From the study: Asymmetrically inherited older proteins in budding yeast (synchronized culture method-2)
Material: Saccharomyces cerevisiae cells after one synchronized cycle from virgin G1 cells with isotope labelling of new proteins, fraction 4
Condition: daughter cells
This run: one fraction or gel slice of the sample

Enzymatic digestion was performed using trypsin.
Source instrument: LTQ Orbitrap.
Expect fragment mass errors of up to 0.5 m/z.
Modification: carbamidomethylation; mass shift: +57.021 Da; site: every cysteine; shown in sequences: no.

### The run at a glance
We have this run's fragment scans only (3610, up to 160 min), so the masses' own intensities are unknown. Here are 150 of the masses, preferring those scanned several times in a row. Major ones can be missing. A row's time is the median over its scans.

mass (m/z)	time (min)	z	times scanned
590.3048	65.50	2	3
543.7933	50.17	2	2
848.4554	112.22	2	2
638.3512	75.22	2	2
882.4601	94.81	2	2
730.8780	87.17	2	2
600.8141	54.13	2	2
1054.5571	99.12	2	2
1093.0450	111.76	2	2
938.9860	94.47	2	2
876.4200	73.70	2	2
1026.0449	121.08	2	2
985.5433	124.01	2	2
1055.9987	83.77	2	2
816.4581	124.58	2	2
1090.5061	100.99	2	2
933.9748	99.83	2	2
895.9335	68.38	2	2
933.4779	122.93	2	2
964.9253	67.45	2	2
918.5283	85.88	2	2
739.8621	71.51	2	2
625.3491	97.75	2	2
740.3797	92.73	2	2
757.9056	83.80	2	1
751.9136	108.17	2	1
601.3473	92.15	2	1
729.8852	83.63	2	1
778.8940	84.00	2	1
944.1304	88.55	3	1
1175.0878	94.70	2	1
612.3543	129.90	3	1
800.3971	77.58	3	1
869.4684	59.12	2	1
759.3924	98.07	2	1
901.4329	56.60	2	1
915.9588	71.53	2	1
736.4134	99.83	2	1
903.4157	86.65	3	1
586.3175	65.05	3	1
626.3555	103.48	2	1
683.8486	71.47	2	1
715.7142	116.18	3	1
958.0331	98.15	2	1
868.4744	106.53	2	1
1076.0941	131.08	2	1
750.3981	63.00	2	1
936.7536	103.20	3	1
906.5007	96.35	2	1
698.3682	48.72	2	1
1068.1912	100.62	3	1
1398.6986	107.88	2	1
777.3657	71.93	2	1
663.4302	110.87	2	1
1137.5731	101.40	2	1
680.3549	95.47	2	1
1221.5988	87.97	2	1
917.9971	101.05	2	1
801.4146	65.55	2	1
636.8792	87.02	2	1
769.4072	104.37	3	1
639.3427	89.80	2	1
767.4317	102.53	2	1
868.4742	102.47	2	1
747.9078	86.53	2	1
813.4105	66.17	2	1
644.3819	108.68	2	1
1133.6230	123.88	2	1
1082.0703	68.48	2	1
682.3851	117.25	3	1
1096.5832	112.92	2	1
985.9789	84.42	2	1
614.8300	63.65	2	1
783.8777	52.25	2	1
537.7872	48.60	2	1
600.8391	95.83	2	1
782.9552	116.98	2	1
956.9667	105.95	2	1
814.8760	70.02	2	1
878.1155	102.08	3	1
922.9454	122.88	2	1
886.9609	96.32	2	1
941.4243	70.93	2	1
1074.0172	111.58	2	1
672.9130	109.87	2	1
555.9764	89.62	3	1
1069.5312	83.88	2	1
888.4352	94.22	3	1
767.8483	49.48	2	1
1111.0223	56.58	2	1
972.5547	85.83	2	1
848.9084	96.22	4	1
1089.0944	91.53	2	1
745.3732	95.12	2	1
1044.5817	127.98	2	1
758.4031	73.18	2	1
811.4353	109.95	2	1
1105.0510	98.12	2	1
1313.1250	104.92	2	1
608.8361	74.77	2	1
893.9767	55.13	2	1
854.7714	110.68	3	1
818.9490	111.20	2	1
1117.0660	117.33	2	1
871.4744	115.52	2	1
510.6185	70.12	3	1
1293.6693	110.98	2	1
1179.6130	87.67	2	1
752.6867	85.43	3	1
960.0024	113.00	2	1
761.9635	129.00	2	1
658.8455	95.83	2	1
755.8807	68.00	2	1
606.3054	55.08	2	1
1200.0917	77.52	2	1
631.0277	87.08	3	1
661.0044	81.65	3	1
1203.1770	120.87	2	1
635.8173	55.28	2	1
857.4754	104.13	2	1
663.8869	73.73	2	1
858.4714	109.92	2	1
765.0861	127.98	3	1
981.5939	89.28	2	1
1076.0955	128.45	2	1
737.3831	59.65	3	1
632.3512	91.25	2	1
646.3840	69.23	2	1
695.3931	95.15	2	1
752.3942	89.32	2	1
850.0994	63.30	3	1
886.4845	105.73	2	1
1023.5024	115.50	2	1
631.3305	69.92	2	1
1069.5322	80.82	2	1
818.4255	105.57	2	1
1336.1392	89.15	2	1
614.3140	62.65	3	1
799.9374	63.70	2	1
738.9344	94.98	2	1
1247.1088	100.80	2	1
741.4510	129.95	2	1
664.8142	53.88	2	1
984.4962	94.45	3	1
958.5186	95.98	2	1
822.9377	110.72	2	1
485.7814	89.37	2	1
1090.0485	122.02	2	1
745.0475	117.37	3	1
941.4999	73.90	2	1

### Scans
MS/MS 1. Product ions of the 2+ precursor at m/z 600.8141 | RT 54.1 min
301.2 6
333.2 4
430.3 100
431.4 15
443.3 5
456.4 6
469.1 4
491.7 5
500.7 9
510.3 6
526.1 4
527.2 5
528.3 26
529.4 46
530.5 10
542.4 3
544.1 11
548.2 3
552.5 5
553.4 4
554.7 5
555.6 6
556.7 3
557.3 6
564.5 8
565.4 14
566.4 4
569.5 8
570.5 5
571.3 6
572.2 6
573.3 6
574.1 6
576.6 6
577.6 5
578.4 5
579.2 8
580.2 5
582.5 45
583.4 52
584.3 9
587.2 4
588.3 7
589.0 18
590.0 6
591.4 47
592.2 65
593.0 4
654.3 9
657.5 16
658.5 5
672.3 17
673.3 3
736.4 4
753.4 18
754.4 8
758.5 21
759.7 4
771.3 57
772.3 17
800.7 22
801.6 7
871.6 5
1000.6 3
Annotation: y3 = 333.2; y4 = 430.3; y4 M+1 = 431.4; b4 = 443.3; y9++ = 500.7; y5 = 529.4; y5 M+1 = 530.5; b5 = 544.1; y10++ = 565.4; precursor-H2O++ = 592.2; b6-H2O = 654.3; y6 = 657.5; y6 M+1 = 658.5; b6 = 672.3; b6 M+1 = 673.3; b7-H2O = 753.4; y7 = 758.5; y7 M+1 = 759.7; b7 = 771.3; b7 M+1 = 772.3; y8 = 871.6; y9 = 1000.6
Top hit: AEELTQVPSAR - very strong
From: Ubiquitin carboxyl-terminal hydrolase 6 (UBP6, P43593)

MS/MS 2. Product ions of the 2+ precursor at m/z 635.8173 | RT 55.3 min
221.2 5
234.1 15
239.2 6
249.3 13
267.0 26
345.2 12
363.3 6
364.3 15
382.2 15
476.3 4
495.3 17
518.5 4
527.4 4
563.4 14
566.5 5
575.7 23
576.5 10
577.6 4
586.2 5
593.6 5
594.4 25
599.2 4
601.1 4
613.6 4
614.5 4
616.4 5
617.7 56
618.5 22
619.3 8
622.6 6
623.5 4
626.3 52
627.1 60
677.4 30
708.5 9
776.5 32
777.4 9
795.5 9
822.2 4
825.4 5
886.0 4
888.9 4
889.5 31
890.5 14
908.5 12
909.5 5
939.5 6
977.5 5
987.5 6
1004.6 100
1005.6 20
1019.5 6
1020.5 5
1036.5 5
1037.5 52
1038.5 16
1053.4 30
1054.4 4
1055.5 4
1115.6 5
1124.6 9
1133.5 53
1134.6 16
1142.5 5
Annotation: y2 = 234.1; a2 = 239.2; b2 = 267.0; y3-H2O = 345.2; y3 = 363.3; b3-H2O = 364.3; b3 = 382.2; y4 = 476.3; b4 = 495.3; y5 = 563.4; b5 = 594.4; precursor-H2O++ = 627.1; y6 = 677.4; b6 = 708.5; y7 = 776.5; b7 = 795.5; y8 = 889.5; b8 = 908.5; b8 M+1 = 909.5; y9-NH3 = 987.5; y9 = 1004.6; y9 M+1 = 1005.6; b9-H2O = 1019.5; b9 = 1037.5; b9 M+1 = 1038.5; y10-H2O = 1115.6; b10 = 1124.6; y10 = 1133.5; y10 M+1 = 1134.6
Top hit: HEDLVNSIESK - very strong
From: Cytochrome b-c1 complex subunit 1, mitochondrial (COR1, P07256)

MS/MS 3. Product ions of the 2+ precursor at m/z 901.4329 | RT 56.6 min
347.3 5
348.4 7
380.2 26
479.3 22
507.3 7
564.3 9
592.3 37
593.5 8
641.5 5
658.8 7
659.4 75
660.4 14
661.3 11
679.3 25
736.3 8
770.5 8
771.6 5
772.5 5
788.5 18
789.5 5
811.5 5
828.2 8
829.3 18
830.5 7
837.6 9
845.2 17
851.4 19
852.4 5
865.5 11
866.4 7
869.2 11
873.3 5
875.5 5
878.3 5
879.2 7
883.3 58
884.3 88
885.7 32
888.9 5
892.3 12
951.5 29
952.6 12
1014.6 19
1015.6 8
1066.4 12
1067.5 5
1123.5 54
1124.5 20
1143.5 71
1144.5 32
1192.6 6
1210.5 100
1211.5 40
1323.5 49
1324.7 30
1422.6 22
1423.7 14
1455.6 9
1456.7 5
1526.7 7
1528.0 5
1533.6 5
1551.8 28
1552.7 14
Annotation: y3 = 347.3; b3 = 380.2; b4 = 479.3; a5 = 564.3; b5 = 592.3; b5 M+1 = 593.5; y6 = 659.4; y6 M+1 = 660.4; b6 = 679.3; b7 = 736.3; y7-H2O = 770.5; y7-H2O M+1 = 771.6; y7 = 788.5; y7 M+1 = 789.5; y15++ = 845.2; b8 = 851.4; b8 M+1 = 852.4; precursor-H2O++ = 892.3; y8 = 951.5; y8 M+1 = 952.6; b9 = 1014.6; b9 M+1 = 1015.6; y9 = 1066.4; y9 M+1 = 1067.5; y10 = 1123.5; y10 M+1 = 1124.5; b10 = 1143.5; b10 M+1 = 1144.5; y11-H2O = 1192.6; y11 = 1210.5; y11 M+1 = 1211.5; y12 = 1323.5; y13 = 1422.6; y13 M+1 = 1423.7; b13 = 1455.6; b13 M+1 = 1456.7; b14 = 1526.7; y14-H2O = 1533.6; y14 = 1551.8; y14 M+1 = 1552.7
Top hit: LHEVISGDYEPSQAEK - very strong
From: DNA-binding protein RAP1 (RAP1, P11938)

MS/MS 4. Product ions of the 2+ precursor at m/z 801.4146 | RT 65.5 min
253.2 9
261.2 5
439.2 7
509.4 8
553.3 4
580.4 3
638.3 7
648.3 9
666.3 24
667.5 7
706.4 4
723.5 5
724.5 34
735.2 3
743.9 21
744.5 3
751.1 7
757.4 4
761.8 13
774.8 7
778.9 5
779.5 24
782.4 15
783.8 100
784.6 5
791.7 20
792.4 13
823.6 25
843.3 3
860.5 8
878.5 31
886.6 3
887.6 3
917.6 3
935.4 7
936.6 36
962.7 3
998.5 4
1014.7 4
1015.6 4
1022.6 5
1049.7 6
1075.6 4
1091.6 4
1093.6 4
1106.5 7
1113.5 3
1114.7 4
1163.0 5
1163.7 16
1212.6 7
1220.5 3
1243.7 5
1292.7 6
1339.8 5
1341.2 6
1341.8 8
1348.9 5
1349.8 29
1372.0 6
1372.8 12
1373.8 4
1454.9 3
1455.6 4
Annotation: b2 = 253.2; b4 = 439.2; y4 = 509.4; b6 = 553.3; y5 = 580.4; a7 = 638.3; b7-H2O = 648.3; b7 = 666.3; y7-H2O = 706.4; y7 = 724.5; y15++ = 743.9; b8 = 779.5; precursor-H2O++ = 792.4; y8 = 823.6; b9-H2O = 860.5; b9 = 878.5; b10-H2O = 917.6; b10 = 935.4; y9 = 936.6; b11 = 1022.6; y10 = 1049.7; b12-H2O = 1075.6; b12 = 1093.6; y12 = 1163.7; y13 = 1292.7; y14 = 1349.8
Top hit: DHGEGGIIVGSALENK[Label:13C(6)] - very strong
From: Orotate phosphoribosyltransferase 1 (URA5, P13298)

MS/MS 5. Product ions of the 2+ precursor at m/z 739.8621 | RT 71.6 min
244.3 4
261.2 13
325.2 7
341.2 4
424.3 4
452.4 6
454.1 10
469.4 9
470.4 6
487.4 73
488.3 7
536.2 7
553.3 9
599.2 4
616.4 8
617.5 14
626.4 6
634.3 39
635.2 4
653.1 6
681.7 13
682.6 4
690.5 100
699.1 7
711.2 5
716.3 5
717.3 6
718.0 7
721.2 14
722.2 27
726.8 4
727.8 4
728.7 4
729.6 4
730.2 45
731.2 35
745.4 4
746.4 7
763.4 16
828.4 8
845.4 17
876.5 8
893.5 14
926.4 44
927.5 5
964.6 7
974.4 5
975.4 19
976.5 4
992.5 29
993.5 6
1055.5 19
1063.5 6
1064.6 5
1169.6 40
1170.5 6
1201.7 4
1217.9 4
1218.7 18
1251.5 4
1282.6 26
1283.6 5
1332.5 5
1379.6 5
Annotation: y2-NH3 = 244.3; y2 = 261.2; b4 = 424.3; y4 = 487.4; y4 M+1 = 488.3; b5-NH3 = 536.2; b5 = 553.3; y5-H2O = 616.4; y5 = 634.3; y5 M+1 = 635.2; y11++ = 690.5; b6 = 716.3; y6-H2O = 745.4; y6-NH3 = 746.4; y6 = 763.4; b7-NH3 = 828.4; b7 = 845.4; y7 = 926.4; y7 M+1 = 927.5; a8 = 964.6; b8-H2O = 974.4; b8-NH3 = 975.4; b8-NH3 M+1 = 976.5; b8 = 992.5; b8 M+1 = 993.5; y8 = 1055.5; y9 = 1169.6; y9 M+1 = 1170.5; b10-NH3 = 1201.7; b10 = 1218.7; y10 = 1282.6; y10 M+1 = 1283.6; b11 = 1332.5; y11 = 1379.6
Top hit: VPLNEYEFPENK - very strong
From: ATP-dependent RNA helicase HAS1 (HAS1, Q03532)

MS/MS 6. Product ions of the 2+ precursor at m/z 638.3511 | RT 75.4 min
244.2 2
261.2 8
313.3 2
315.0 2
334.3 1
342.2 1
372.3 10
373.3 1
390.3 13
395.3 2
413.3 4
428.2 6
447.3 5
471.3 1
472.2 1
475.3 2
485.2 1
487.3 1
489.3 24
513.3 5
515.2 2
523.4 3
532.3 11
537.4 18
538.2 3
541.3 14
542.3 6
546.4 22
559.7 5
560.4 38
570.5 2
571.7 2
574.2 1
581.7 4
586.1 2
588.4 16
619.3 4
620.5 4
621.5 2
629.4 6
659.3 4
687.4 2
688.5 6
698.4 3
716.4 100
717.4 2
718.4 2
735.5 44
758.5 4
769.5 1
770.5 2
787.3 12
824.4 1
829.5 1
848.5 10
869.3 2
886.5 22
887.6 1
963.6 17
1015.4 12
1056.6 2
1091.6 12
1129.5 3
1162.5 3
Annotation: y2 = 261.2; b3 = 313.3; y3-H2O = 372.3; y3 = 390.3; b4 = 428.2; y4 = 489.3; a5 = 513.3; b5-H2O = 523.4; y9-H2O++ = 537.4; b5 = 541.3; b5 M+1 = 542.3; y9++ = 546.4; y10++ = 581.7; y5 = 588.4; precursor-H2O++ = 629.4; b6 = 688.5; y6 = 735.5; b7-NH3 = 770.5; b7 = 787.3; y7 = 848.5; b8 = 886.5; b8 M+1 = 887.6; y8 = 963.6; b9 = 1015.4; y9 = 1091.6; b10 = 1129.5; y10 = 1162.5
Top hit: IAQDIFVVENK - very strong
From: ABC transporter ATP-binding protein ARB1 (ARB1, P40024)

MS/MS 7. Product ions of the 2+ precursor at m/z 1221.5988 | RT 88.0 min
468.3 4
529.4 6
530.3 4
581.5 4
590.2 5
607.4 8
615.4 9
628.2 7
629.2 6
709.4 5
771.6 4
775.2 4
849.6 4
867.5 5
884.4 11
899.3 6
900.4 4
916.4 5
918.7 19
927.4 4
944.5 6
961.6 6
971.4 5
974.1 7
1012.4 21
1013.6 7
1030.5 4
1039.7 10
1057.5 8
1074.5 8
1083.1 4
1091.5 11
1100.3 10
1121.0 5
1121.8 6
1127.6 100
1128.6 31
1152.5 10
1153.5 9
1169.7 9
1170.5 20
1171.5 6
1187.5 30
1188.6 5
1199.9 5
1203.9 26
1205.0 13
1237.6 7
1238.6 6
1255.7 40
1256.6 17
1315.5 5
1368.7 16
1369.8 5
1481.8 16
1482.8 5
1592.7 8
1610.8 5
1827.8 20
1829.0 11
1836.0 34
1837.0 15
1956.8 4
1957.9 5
Annotation: y4-H2O = 468.3; b5-NH3 = 590.2; b5 = 607.4; y5 = 615.4; y10++ = 628.2; y7 = 916.4; y15++ = 918.7; b8-NH3 = 944.5; b8 = 961.6; y8-H2O = 1012.4; y8-H2O M+1 = 1013.6; y8 = 1030.5; y17++ = 1039.7; b9-NH3 = 1057.5; b9 = 1074.5; b18++ = 1100.3; y9 = 1127.6; y9 M+1 = 1128.6; b10-NH3 = 1170.5; b10-NH3 M+1 = 1171.5; b10 = 1187.5; b10 M+1 = 1188.6; y10-H2O = 1237.6; y10 = 1255.7; y10 M+1 = 1256.6; b11 = 1315.5; y11 = 1368.7; y11 M+1 = 1369.8; y12 = 1481.8; y12 M+1 = 1482.8; y13 = 1610.8; b15 = 1827.8; b15 M+1 = 1829.0; y15 = 1836.0; y15 M+1 = 1837.0; b16 = 1956.8; b16 M+1 = 1957.9
Top hit: SNYNQPQELIKPNWDEELPK - very strong
From: ATP-dependent RNA helicase DBP2 (DBP2, P24783)

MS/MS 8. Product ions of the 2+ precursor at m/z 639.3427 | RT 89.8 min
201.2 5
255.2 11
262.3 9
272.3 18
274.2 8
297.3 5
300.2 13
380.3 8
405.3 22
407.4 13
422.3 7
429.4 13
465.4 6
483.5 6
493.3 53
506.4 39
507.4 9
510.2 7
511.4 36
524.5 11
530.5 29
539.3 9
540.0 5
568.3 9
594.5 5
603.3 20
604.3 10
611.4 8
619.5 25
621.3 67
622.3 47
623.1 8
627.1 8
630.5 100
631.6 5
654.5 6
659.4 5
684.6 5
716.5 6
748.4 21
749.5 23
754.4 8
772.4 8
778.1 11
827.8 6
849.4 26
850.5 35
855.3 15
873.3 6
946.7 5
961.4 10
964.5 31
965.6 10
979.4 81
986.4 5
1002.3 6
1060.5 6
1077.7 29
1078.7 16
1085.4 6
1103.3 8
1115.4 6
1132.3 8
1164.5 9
Annotation: b2 = 201.2; y2 = 274.2; b3-NH3 = 297.3; y3 = 405.3; b4 = 429.4; y4 = 506.4; y4 M+1 = 507.4; b5 or y9-H2O++ = 530.5; y5 = 619.5; precursor-H2O++ = 630.5; b6 = 659.4; y6 = 748.4; b7-H2O = 754.4; b7 = 772.4; y7 = 849.4; y8-H2O = 946.7; y8 = 964.5; y8 M+1 = 965.6; y9-NH3 = 1060.5; y9 = 1077.7; y9 M+1 = 1078.7
Top hit: ISLDTELTMVR - very strong
From: Vacuolar transporter chaperone complex subunit 4 (VTC4, P47075)

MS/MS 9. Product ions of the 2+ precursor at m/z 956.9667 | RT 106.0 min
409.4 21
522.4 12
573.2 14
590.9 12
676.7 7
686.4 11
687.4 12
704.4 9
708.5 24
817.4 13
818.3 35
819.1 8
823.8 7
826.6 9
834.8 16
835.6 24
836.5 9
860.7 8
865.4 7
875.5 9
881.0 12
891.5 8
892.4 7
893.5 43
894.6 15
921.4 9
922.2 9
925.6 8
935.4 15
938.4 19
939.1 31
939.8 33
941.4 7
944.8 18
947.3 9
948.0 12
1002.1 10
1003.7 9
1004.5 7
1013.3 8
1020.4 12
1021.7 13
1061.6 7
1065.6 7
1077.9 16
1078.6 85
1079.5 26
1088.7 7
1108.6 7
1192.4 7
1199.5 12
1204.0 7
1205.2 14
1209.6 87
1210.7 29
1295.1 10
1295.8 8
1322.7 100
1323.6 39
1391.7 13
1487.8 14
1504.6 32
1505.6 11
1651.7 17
Annotation: y3 = 409.4; y4 = 522.4; b5-H2O = 573.2; a6 = 676.7; b6-H2O = 686.4; b6-NH3 = 687.4; b6 = 704.4; y5 = 708.5; b7-H2O = 817.4; b7 = 835.6; b8-NH3 or y7-H2O = 875.5; y7 = 893.5; y7 M+1 = 894.6; precursor-H2O++ = 948.0; b9 = 1020.4; y8 = 1021.7; y9-NH3 = 1061.6; y9 = 1078.6; y9 M+1 = 1079.5; y10-NH3 = 1192.4; y10 = 1209.6; y10 M+1 = 1210.7; y11 = 1322.7; y11 M+1 = 1323.6; b12 = 1391.7; b13-NH3 = 1487.8; b13 = 1504.6; b13 M+1 = 1505.6; b14 = 1651.7
Top hit: FENSIIMGQGQWIFDK - very strong
From: AP-3 complex subunit mu (APM3, P38153)

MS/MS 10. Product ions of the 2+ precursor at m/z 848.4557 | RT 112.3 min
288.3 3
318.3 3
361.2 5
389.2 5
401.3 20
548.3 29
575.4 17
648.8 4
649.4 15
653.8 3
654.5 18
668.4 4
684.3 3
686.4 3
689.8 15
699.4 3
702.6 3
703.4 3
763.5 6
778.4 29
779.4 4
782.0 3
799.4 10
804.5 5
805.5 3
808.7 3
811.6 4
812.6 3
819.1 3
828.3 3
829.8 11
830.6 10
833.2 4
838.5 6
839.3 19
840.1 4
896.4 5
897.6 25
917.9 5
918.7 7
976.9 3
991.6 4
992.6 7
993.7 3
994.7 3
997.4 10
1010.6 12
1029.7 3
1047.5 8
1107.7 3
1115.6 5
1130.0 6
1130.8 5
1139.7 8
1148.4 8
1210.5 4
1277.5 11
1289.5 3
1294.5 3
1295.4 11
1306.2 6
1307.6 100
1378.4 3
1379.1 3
Annotation: b3 = 318.3; a4 = 361.2; y11++ = 654.5; b7-H2O = 668.4; b7 = 686.4; y12++ = 689.8; y13++ = 763.5; b8 = 799.4; precursor-H2O++ = 839.3; y7 = 897.6; y8-H2O = 992.6; y8 = 1010.6; y9 = 1139.7; y11 = 1307.6
Top hit: IGFAPAEILETFPER[Label:13C(6)] - very strong
From: Bud site selection protein 14 (BUD14, P27637)

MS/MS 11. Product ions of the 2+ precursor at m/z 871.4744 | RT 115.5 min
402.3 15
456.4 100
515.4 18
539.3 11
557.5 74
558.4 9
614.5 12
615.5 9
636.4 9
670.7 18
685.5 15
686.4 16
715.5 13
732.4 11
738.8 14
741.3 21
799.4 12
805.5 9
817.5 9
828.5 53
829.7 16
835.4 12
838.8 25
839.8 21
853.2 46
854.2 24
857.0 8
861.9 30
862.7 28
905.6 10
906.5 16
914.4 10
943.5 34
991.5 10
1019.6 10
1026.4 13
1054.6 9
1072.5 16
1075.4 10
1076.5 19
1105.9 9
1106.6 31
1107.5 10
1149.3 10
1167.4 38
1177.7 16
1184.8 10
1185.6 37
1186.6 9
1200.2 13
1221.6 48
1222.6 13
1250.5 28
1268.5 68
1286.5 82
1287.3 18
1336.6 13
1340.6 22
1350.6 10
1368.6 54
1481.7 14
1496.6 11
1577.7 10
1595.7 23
Annotation: y4 = 456.4; y5-H2O = 539.3; y5 = 557.5; y5 M+1 = 558.4; b5 = 636.4; y13++ = 741.3; b6 = 799.4; y8 = 828.5; b7 = 914.4; y9 = 943.5; b9-H2O = 1054.6; b9 = 1072.5; y10 = 1106.6; y10 M+1 = 1107.5; b10 = 1185.6; b10 M+1 = 1186.6; y11 = 1221.6; y11 M+1 = 1222.6; b11-H2O = 1268.5; b11 = 1286.5; y12-H2O = 1350.6; y12 = 1368.6; y13 = 1481.7; b13 = 1496.6; b14 = 1595.7
Top hit: LFLFDYDGTLTPIVK - very strong
From: Trehalose-phosphatase (TPS2, P31688)

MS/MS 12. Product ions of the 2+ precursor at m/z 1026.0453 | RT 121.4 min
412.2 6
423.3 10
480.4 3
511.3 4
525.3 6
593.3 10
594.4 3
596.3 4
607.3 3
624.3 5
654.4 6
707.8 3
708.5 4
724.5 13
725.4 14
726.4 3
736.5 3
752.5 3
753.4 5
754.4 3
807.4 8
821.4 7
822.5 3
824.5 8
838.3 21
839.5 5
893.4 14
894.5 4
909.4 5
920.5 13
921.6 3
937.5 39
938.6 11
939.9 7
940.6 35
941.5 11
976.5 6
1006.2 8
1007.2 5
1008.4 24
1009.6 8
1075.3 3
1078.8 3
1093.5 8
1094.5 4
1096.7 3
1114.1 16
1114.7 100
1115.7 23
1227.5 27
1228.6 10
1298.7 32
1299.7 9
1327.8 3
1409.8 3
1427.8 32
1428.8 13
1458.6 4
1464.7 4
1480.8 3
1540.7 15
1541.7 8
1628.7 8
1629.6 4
Annotation: y3-NH3 = 412.2; b5 = 511.3; y4-NH3 = 525.3; a6 = 596.3; b6-NH3 = 607.3; b6 = 624.3; a7 = 725.4; b7-NH3 = 736.5; b7 = 753.4; b7 M+1 = 754.4; b8-NH3 = 807.4; b8 = 824.5; b9-NH3 = 920.5; b9-NH3 M+1 = 921.6; b9 = 937.5; b9 M+1 = 938.6; y8 = 940.6; y8 M+1 = 941.5; y18++ = 976.5; y9-H2O = 1009.6; b11-H2O = 1093.5; y10-H2O = 1096.7; y10 = 1114.7; y10 M+1 = 1115.7; y11 = 1227.5; y11 M+1 = 1228.6; y12 = 1298.7; y12 M+1 = 1299.7; y13-H2O = 1409.8; y13 = 1427.8; y13 M+1 = 1428.8; y14 = 1540.7; y14 M+1 = 1541.7
Top hit: VPANEIEAISSPLMGIFEK[Label:13C(6)] - strong
From: Rab GDP-dissociation inhibitor (GDI1, P39958)

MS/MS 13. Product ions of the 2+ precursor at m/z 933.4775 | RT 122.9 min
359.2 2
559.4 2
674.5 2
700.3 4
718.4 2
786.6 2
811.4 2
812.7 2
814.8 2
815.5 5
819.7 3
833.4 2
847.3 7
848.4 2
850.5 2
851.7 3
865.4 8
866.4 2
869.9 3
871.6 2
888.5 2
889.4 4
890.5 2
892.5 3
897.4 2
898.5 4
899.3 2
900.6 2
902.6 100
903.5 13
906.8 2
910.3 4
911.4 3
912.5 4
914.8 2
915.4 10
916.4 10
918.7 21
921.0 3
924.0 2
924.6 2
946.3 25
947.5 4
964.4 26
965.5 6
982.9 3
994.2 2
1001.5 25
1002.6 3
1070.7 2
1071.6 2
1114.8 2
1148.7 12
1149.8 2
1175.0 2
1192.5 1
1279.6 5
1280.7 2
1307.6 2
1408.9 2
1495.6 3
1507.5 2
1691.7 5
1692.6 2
Annotation: y3 = 359.2; y6 = 674.5; b7-H2O = 700.3; b7 = 718.4; b8-H2O = 847.3; b8-H2O M+1 = 848.4; b8 = 865.4; b8 M+1 = 866.4; y8 = 902.6; y8 M+1 = 903.5; precursor-H2O++ = 924.6; b9-H2O = 946.3; b9-H2O M+1 = 947.5; b9 = 964.4; b9 M+1 = 965.5; y9 = 1001.5; y9 M+1 = 1002.6; y10 = 1148.7; y10 M+1 = 1149.8; b11 = 1192.5; b12 = 1307.6; y12 = 1408.9; y13 = 1495.6; b16 = 1691.7; b16 M+1 = 1692.6
Top hit: GSLLSEMFVPMDSLAIR - very strong
From: Ribonuclease T2-like (RNY1, Q02933)

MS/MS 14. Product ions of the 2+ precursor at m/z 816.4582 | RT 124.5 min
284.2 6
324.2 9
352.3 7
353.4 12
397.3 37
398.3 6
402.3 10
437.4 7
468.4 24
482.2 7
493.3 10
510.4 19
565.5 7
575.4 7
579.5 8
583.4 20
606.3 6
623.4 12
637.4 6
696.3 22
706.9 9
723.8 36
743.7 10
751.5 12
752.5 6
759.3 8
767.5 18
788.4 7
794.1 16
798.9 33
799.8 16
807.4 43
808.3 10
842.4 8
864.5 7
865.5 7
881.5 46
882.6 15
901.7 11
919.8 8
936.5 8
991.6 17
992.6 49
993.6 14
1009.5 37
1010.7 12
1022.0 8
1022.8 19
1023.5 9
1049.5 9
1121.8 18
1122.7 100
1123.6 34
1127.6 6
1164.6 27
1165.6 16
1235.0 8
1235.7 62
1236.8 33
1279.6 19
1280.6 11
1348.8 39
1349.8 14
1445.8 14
Annotation: b2 = 284.2; y3 = 353.4; b3 = 397.3; b3 M+1 = 398.3; y4 = 468.4; a4 = 482.2; b4 = 510.4; y5 = 583.4; b5-NH3 = 606.3; b5 = 623.4; y6 = 696.3; y13++ = 723.8; b6 = 751.5; b6 M+1 = 752.5; y7 = 767.5; precursor-H2O++ = 807.4; y8-NH3 = 864.5; y8 = 881.5; y8 M+1 = 882.6; b8 = 936.5; y9-H2O = 991.6; y9 = 1009.5; y9 M+1 = 1010.7; b9 = 1049.5; y10 = 1122.7; y10 M+1 = 1123.6; b10 = 1164.6; b10 M+1 = 1165.6; y11 = 1235.7; y11 M+1 = 1236.8; b11 = 1279.6; b11 M+1 = 1280.6; y12 = 1348.8; y12 M+1 = 1349.8; y13 = 1445.8
Top hit: WPIIIQNAIDDLSK[Label:13C(6)] - very strong
From: Damage-control phosphatase YMR027W (YMR027W, Q04371)

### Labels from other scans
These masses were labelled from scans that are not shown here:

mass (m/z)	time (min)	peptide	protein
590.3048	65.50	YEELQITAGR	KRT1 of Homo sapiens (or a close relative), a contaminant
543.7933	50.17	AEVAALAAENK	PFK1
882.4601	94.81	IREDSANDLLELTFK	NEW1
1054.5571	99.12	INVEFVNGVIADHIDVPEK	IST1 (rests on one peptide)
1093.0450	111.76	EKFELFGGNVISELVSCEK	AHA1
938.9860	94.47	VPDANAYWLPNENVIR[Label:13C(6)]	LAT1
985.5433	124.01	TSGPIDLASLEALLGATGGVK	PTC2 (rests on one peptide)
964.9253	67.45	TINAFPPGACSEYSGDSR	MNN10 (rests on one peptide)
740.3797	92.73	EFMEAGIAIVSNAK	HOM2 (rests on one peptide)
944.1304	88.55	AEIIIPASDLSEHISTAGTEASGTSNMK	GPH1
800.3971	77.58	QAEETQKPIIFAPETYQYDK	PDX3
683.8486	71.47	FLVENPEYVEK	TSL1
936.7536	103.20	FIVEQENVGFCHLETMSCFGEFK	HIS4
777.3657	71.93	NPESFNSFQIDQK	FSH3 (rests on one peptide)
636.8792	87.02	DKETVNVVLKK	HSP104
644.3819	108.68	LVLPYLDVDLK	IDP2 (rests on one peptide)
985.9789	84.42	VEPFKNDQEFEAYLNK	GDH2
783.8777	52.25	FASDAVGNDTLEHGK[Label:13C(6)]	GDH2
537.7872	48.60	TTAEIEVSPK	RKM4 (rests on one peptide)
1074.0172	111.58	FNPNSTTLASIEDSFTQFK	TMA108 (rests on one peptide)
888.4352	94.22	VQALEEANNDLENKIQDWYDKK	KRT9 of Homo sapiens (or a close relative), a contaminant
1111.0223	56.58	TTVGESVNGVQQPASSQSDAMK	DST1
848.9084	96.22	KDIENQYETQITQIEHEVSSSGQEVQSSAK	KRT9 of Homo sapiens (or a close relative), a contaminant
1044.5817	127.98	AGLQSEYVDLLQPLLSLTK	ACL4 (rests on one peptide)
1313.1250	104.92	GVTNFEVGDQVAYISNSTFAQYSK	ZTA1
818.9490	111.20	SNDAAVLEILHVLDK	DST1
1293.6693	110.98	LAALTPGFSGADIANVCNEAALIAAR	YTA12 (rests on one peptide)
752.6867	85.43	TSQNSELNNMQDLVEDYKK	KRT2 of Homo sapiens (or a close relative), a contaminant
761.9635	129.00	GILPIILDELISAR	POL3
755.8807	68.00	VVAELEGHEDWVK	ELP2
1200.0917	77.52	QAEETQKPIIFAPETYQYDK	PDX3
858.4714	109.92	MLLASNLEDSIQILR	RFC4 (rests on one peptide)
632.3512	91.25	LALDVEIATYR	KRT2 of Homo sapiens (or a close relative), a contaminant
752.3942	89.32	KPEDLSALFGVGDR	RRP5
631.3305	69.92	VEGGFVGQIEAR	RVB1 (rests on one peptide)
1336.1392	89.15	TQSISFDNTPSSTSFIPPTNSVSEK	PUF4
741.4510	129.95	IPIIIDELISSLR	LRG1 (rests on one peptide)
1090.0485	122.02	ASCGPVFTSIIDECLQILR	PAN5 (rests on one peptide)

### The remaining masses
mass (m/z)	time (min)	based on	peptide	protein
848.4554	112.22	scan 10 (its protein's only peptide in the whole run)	IGFAPAEILETFPER[Label:13C(6)]	BUD14 (rests on one peptide)
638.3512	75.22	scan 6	IAQDIFVVENK	ARB1
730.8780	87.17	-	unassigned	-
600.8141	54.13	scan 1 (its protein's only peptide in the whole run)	AEELTQVPSAR	UBP6 (rests on one peptide)
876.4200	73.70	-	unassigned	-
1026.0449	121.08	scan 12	VPANEIEAISSPLMGIFEK[Label:13C(6)]	GDI1
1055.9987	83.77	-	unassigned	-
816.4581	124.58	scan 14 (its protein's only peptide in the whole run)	WPIIIQNAIDDLSK[Label:13C(6)]	YMR027W (rests on one peptide)
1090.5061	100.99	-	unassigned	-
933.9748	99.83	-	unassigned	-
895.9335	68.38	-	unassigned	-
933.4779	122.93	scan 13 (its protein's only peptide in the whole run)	GSLLSEMFVPMDSLAIR	RNY1 (rests on one peptide)
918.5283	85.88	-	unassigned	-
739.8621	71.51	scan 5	VPLNEYEFPENK	HAS1
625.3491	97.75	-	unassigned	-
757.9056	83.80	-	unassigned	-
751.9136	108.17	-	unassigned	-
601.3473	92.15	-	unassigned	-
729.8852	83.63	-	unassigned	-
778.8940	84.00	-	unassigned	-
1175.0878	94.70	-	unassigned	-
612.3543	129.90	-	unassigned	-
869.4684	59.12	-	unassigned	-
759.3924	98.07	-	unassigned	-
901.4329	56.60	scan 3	LHEVISGDYEPSQAEK	RAP1
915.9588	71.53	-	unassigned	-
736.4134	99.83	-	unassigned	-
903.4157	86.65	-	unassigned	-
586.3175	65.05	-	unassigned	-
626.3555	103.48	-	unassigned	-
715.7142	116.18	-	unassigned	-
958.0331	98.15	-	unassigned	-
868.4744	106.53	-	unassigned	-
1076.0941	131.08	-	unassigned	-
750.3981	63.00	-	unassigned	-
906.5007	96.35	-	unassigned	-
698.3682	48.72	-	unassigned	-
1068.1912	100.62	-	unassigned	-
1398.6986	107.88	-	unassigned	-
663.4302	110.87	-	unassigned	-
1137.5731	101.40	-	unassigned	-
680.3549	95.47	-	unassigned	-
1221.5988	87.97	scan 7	SNYNQPQELIKPNWDEELPK	DBP2
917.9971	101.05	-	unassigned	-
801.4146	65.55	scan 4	DHGEGGIIVGSALENK[Label:13C(6)]	URA5
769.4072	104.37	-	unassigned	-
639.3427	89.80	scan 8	ISLDTELTMVR	VTC4
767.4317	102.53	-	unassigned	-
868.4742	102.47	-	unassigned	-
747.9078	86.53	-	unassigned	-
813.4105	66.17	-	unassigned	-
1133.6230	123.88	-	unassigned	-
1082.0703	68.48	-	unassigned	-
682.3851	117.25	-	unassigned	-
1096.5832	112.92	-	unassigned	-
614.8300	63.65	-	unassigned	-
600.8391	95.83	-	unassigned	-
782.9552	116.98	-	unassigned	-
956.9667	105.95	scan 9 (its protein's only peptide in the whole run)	FENSIIMGQGQWIFDK	APM3 (rests on one peptide)
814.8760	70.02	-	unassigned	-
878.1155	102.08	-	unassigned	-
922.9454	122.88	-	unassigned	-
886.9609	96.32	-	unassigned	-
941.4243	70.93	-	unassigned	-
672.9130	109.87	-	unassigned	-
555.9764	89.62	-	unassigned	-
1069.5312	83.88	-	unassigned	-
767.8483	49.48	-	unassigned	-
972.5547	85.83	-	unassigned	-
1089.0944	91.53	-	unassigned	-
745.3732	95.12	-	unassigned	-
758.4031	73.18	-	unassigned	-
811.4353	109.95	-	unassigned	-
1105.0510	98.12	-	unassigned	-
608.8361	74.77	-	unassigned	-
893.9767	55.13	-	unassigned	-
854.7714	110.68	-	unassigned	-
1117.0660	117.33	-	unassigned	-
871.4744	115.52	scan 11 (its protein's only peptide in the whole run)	LFLFDYDGTLTPIVK	TPS2 (rests on one peptide)
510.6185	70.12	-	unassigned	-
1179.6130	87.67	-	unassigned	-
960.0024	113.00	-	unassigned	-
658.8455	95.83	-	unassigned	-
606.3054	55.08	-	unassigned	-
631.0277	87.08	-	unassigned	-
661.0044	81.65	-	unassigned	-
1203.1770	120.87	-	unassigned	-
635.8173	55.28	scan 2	HEDLVNSIESK	COR1
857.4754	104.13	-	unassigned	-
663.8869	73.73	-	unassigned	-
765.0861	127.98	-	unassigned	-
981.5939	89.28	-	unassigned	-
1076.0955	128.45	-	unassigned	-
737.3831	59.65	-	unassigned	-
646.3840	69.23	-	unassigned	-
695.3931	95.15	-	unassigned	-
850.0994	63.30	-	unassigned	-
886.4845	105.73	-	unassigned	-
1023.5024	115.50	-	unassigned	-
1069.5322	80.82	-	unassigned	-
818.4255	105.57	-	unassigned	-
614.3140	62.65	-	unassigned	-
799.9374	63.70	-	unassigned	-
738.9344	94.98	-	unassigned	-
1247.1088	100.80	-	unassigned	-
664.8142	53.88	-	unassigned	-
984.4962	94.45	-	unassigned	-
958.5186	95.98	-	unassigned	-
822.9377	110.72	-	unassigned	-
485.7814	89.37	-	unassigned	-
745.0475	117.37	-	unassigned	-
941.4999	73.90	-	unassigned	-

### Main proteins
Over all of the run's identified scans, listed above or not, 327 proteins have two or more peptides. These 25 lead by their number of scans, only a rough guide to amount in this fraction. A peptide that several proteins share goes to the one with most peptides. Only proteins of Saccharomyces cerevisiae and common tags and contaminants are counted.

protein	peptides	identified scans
Pyruvate decarboxylase isozyme 1 (PDC1, P06169)	8	40
Glyceraldehyde-3-phosphate dehydrogenase 3 (TDH3, P00359)	4	30
Small ribosomal subunit protein eS8A (RPS8A, P0CX39)	2	30
Enolase 2 (ENO2, P00925)	6	25
Small ribosomal subunit protein uS7 (RPS5, P26783)	3	22
Small ribosomal subunit protein uS2B (RPS0B, P46654) (or a close relative)	2	22
Elongation factor 3A (YEF3, P16521)	11	14
Heat shock protein SSA1 (SSA1, P10591)	8	12
Keratin, type II cytoskeletal 1 (KRT1, P04264, Homo sapiens), a common contaminant	7	12
Ribosome-associated molecular chaperone SSB2 (SSB2, P40150)	5	11
Dihydroxy-acid dehydratase, mitochondrial (ILV3, P39522)	2	11
Clathrin heavy chain (CHC1, P22137)	8	10
[NU+] prion formation protein 1 (NEW1, Q08972)	8	10
6-phosphogluconate dehydrogenase, decarboxylating 1 (GND1, P38720)	6	10
Heat shock protein 60, mitochondrial (HSP60, P19882)	5	10
Heat shock protein 26 (HSP26, P15992)	5	10
Large ribosomal subunit protein uL13B (RPL16B, P26785)	3	10
ATP-dependent RNA helicase eIF4A (TIF1, P10081)	2	10
Alcohol dehydrogenase 1 (ADH1, P00330)	2	10
Keratin, type I cytoskeletal 10 (KRT10, P13645, Homo sapiens), a common contaminant	8	9
V-type proton ATPase subunit B (VMA2, P16140)	7	9
Leucine--tRNA ligase, cytoplasmic (CDC60, P26637)	8	8
ATP-dependent 6-phosphofructokinase subunit alpha (PFK1, P16861)	6	8
Multifunctional protein URA2 (URA2, P07259)	6	8
Triosephosphate isomerase (TPI1, P00942)	4	8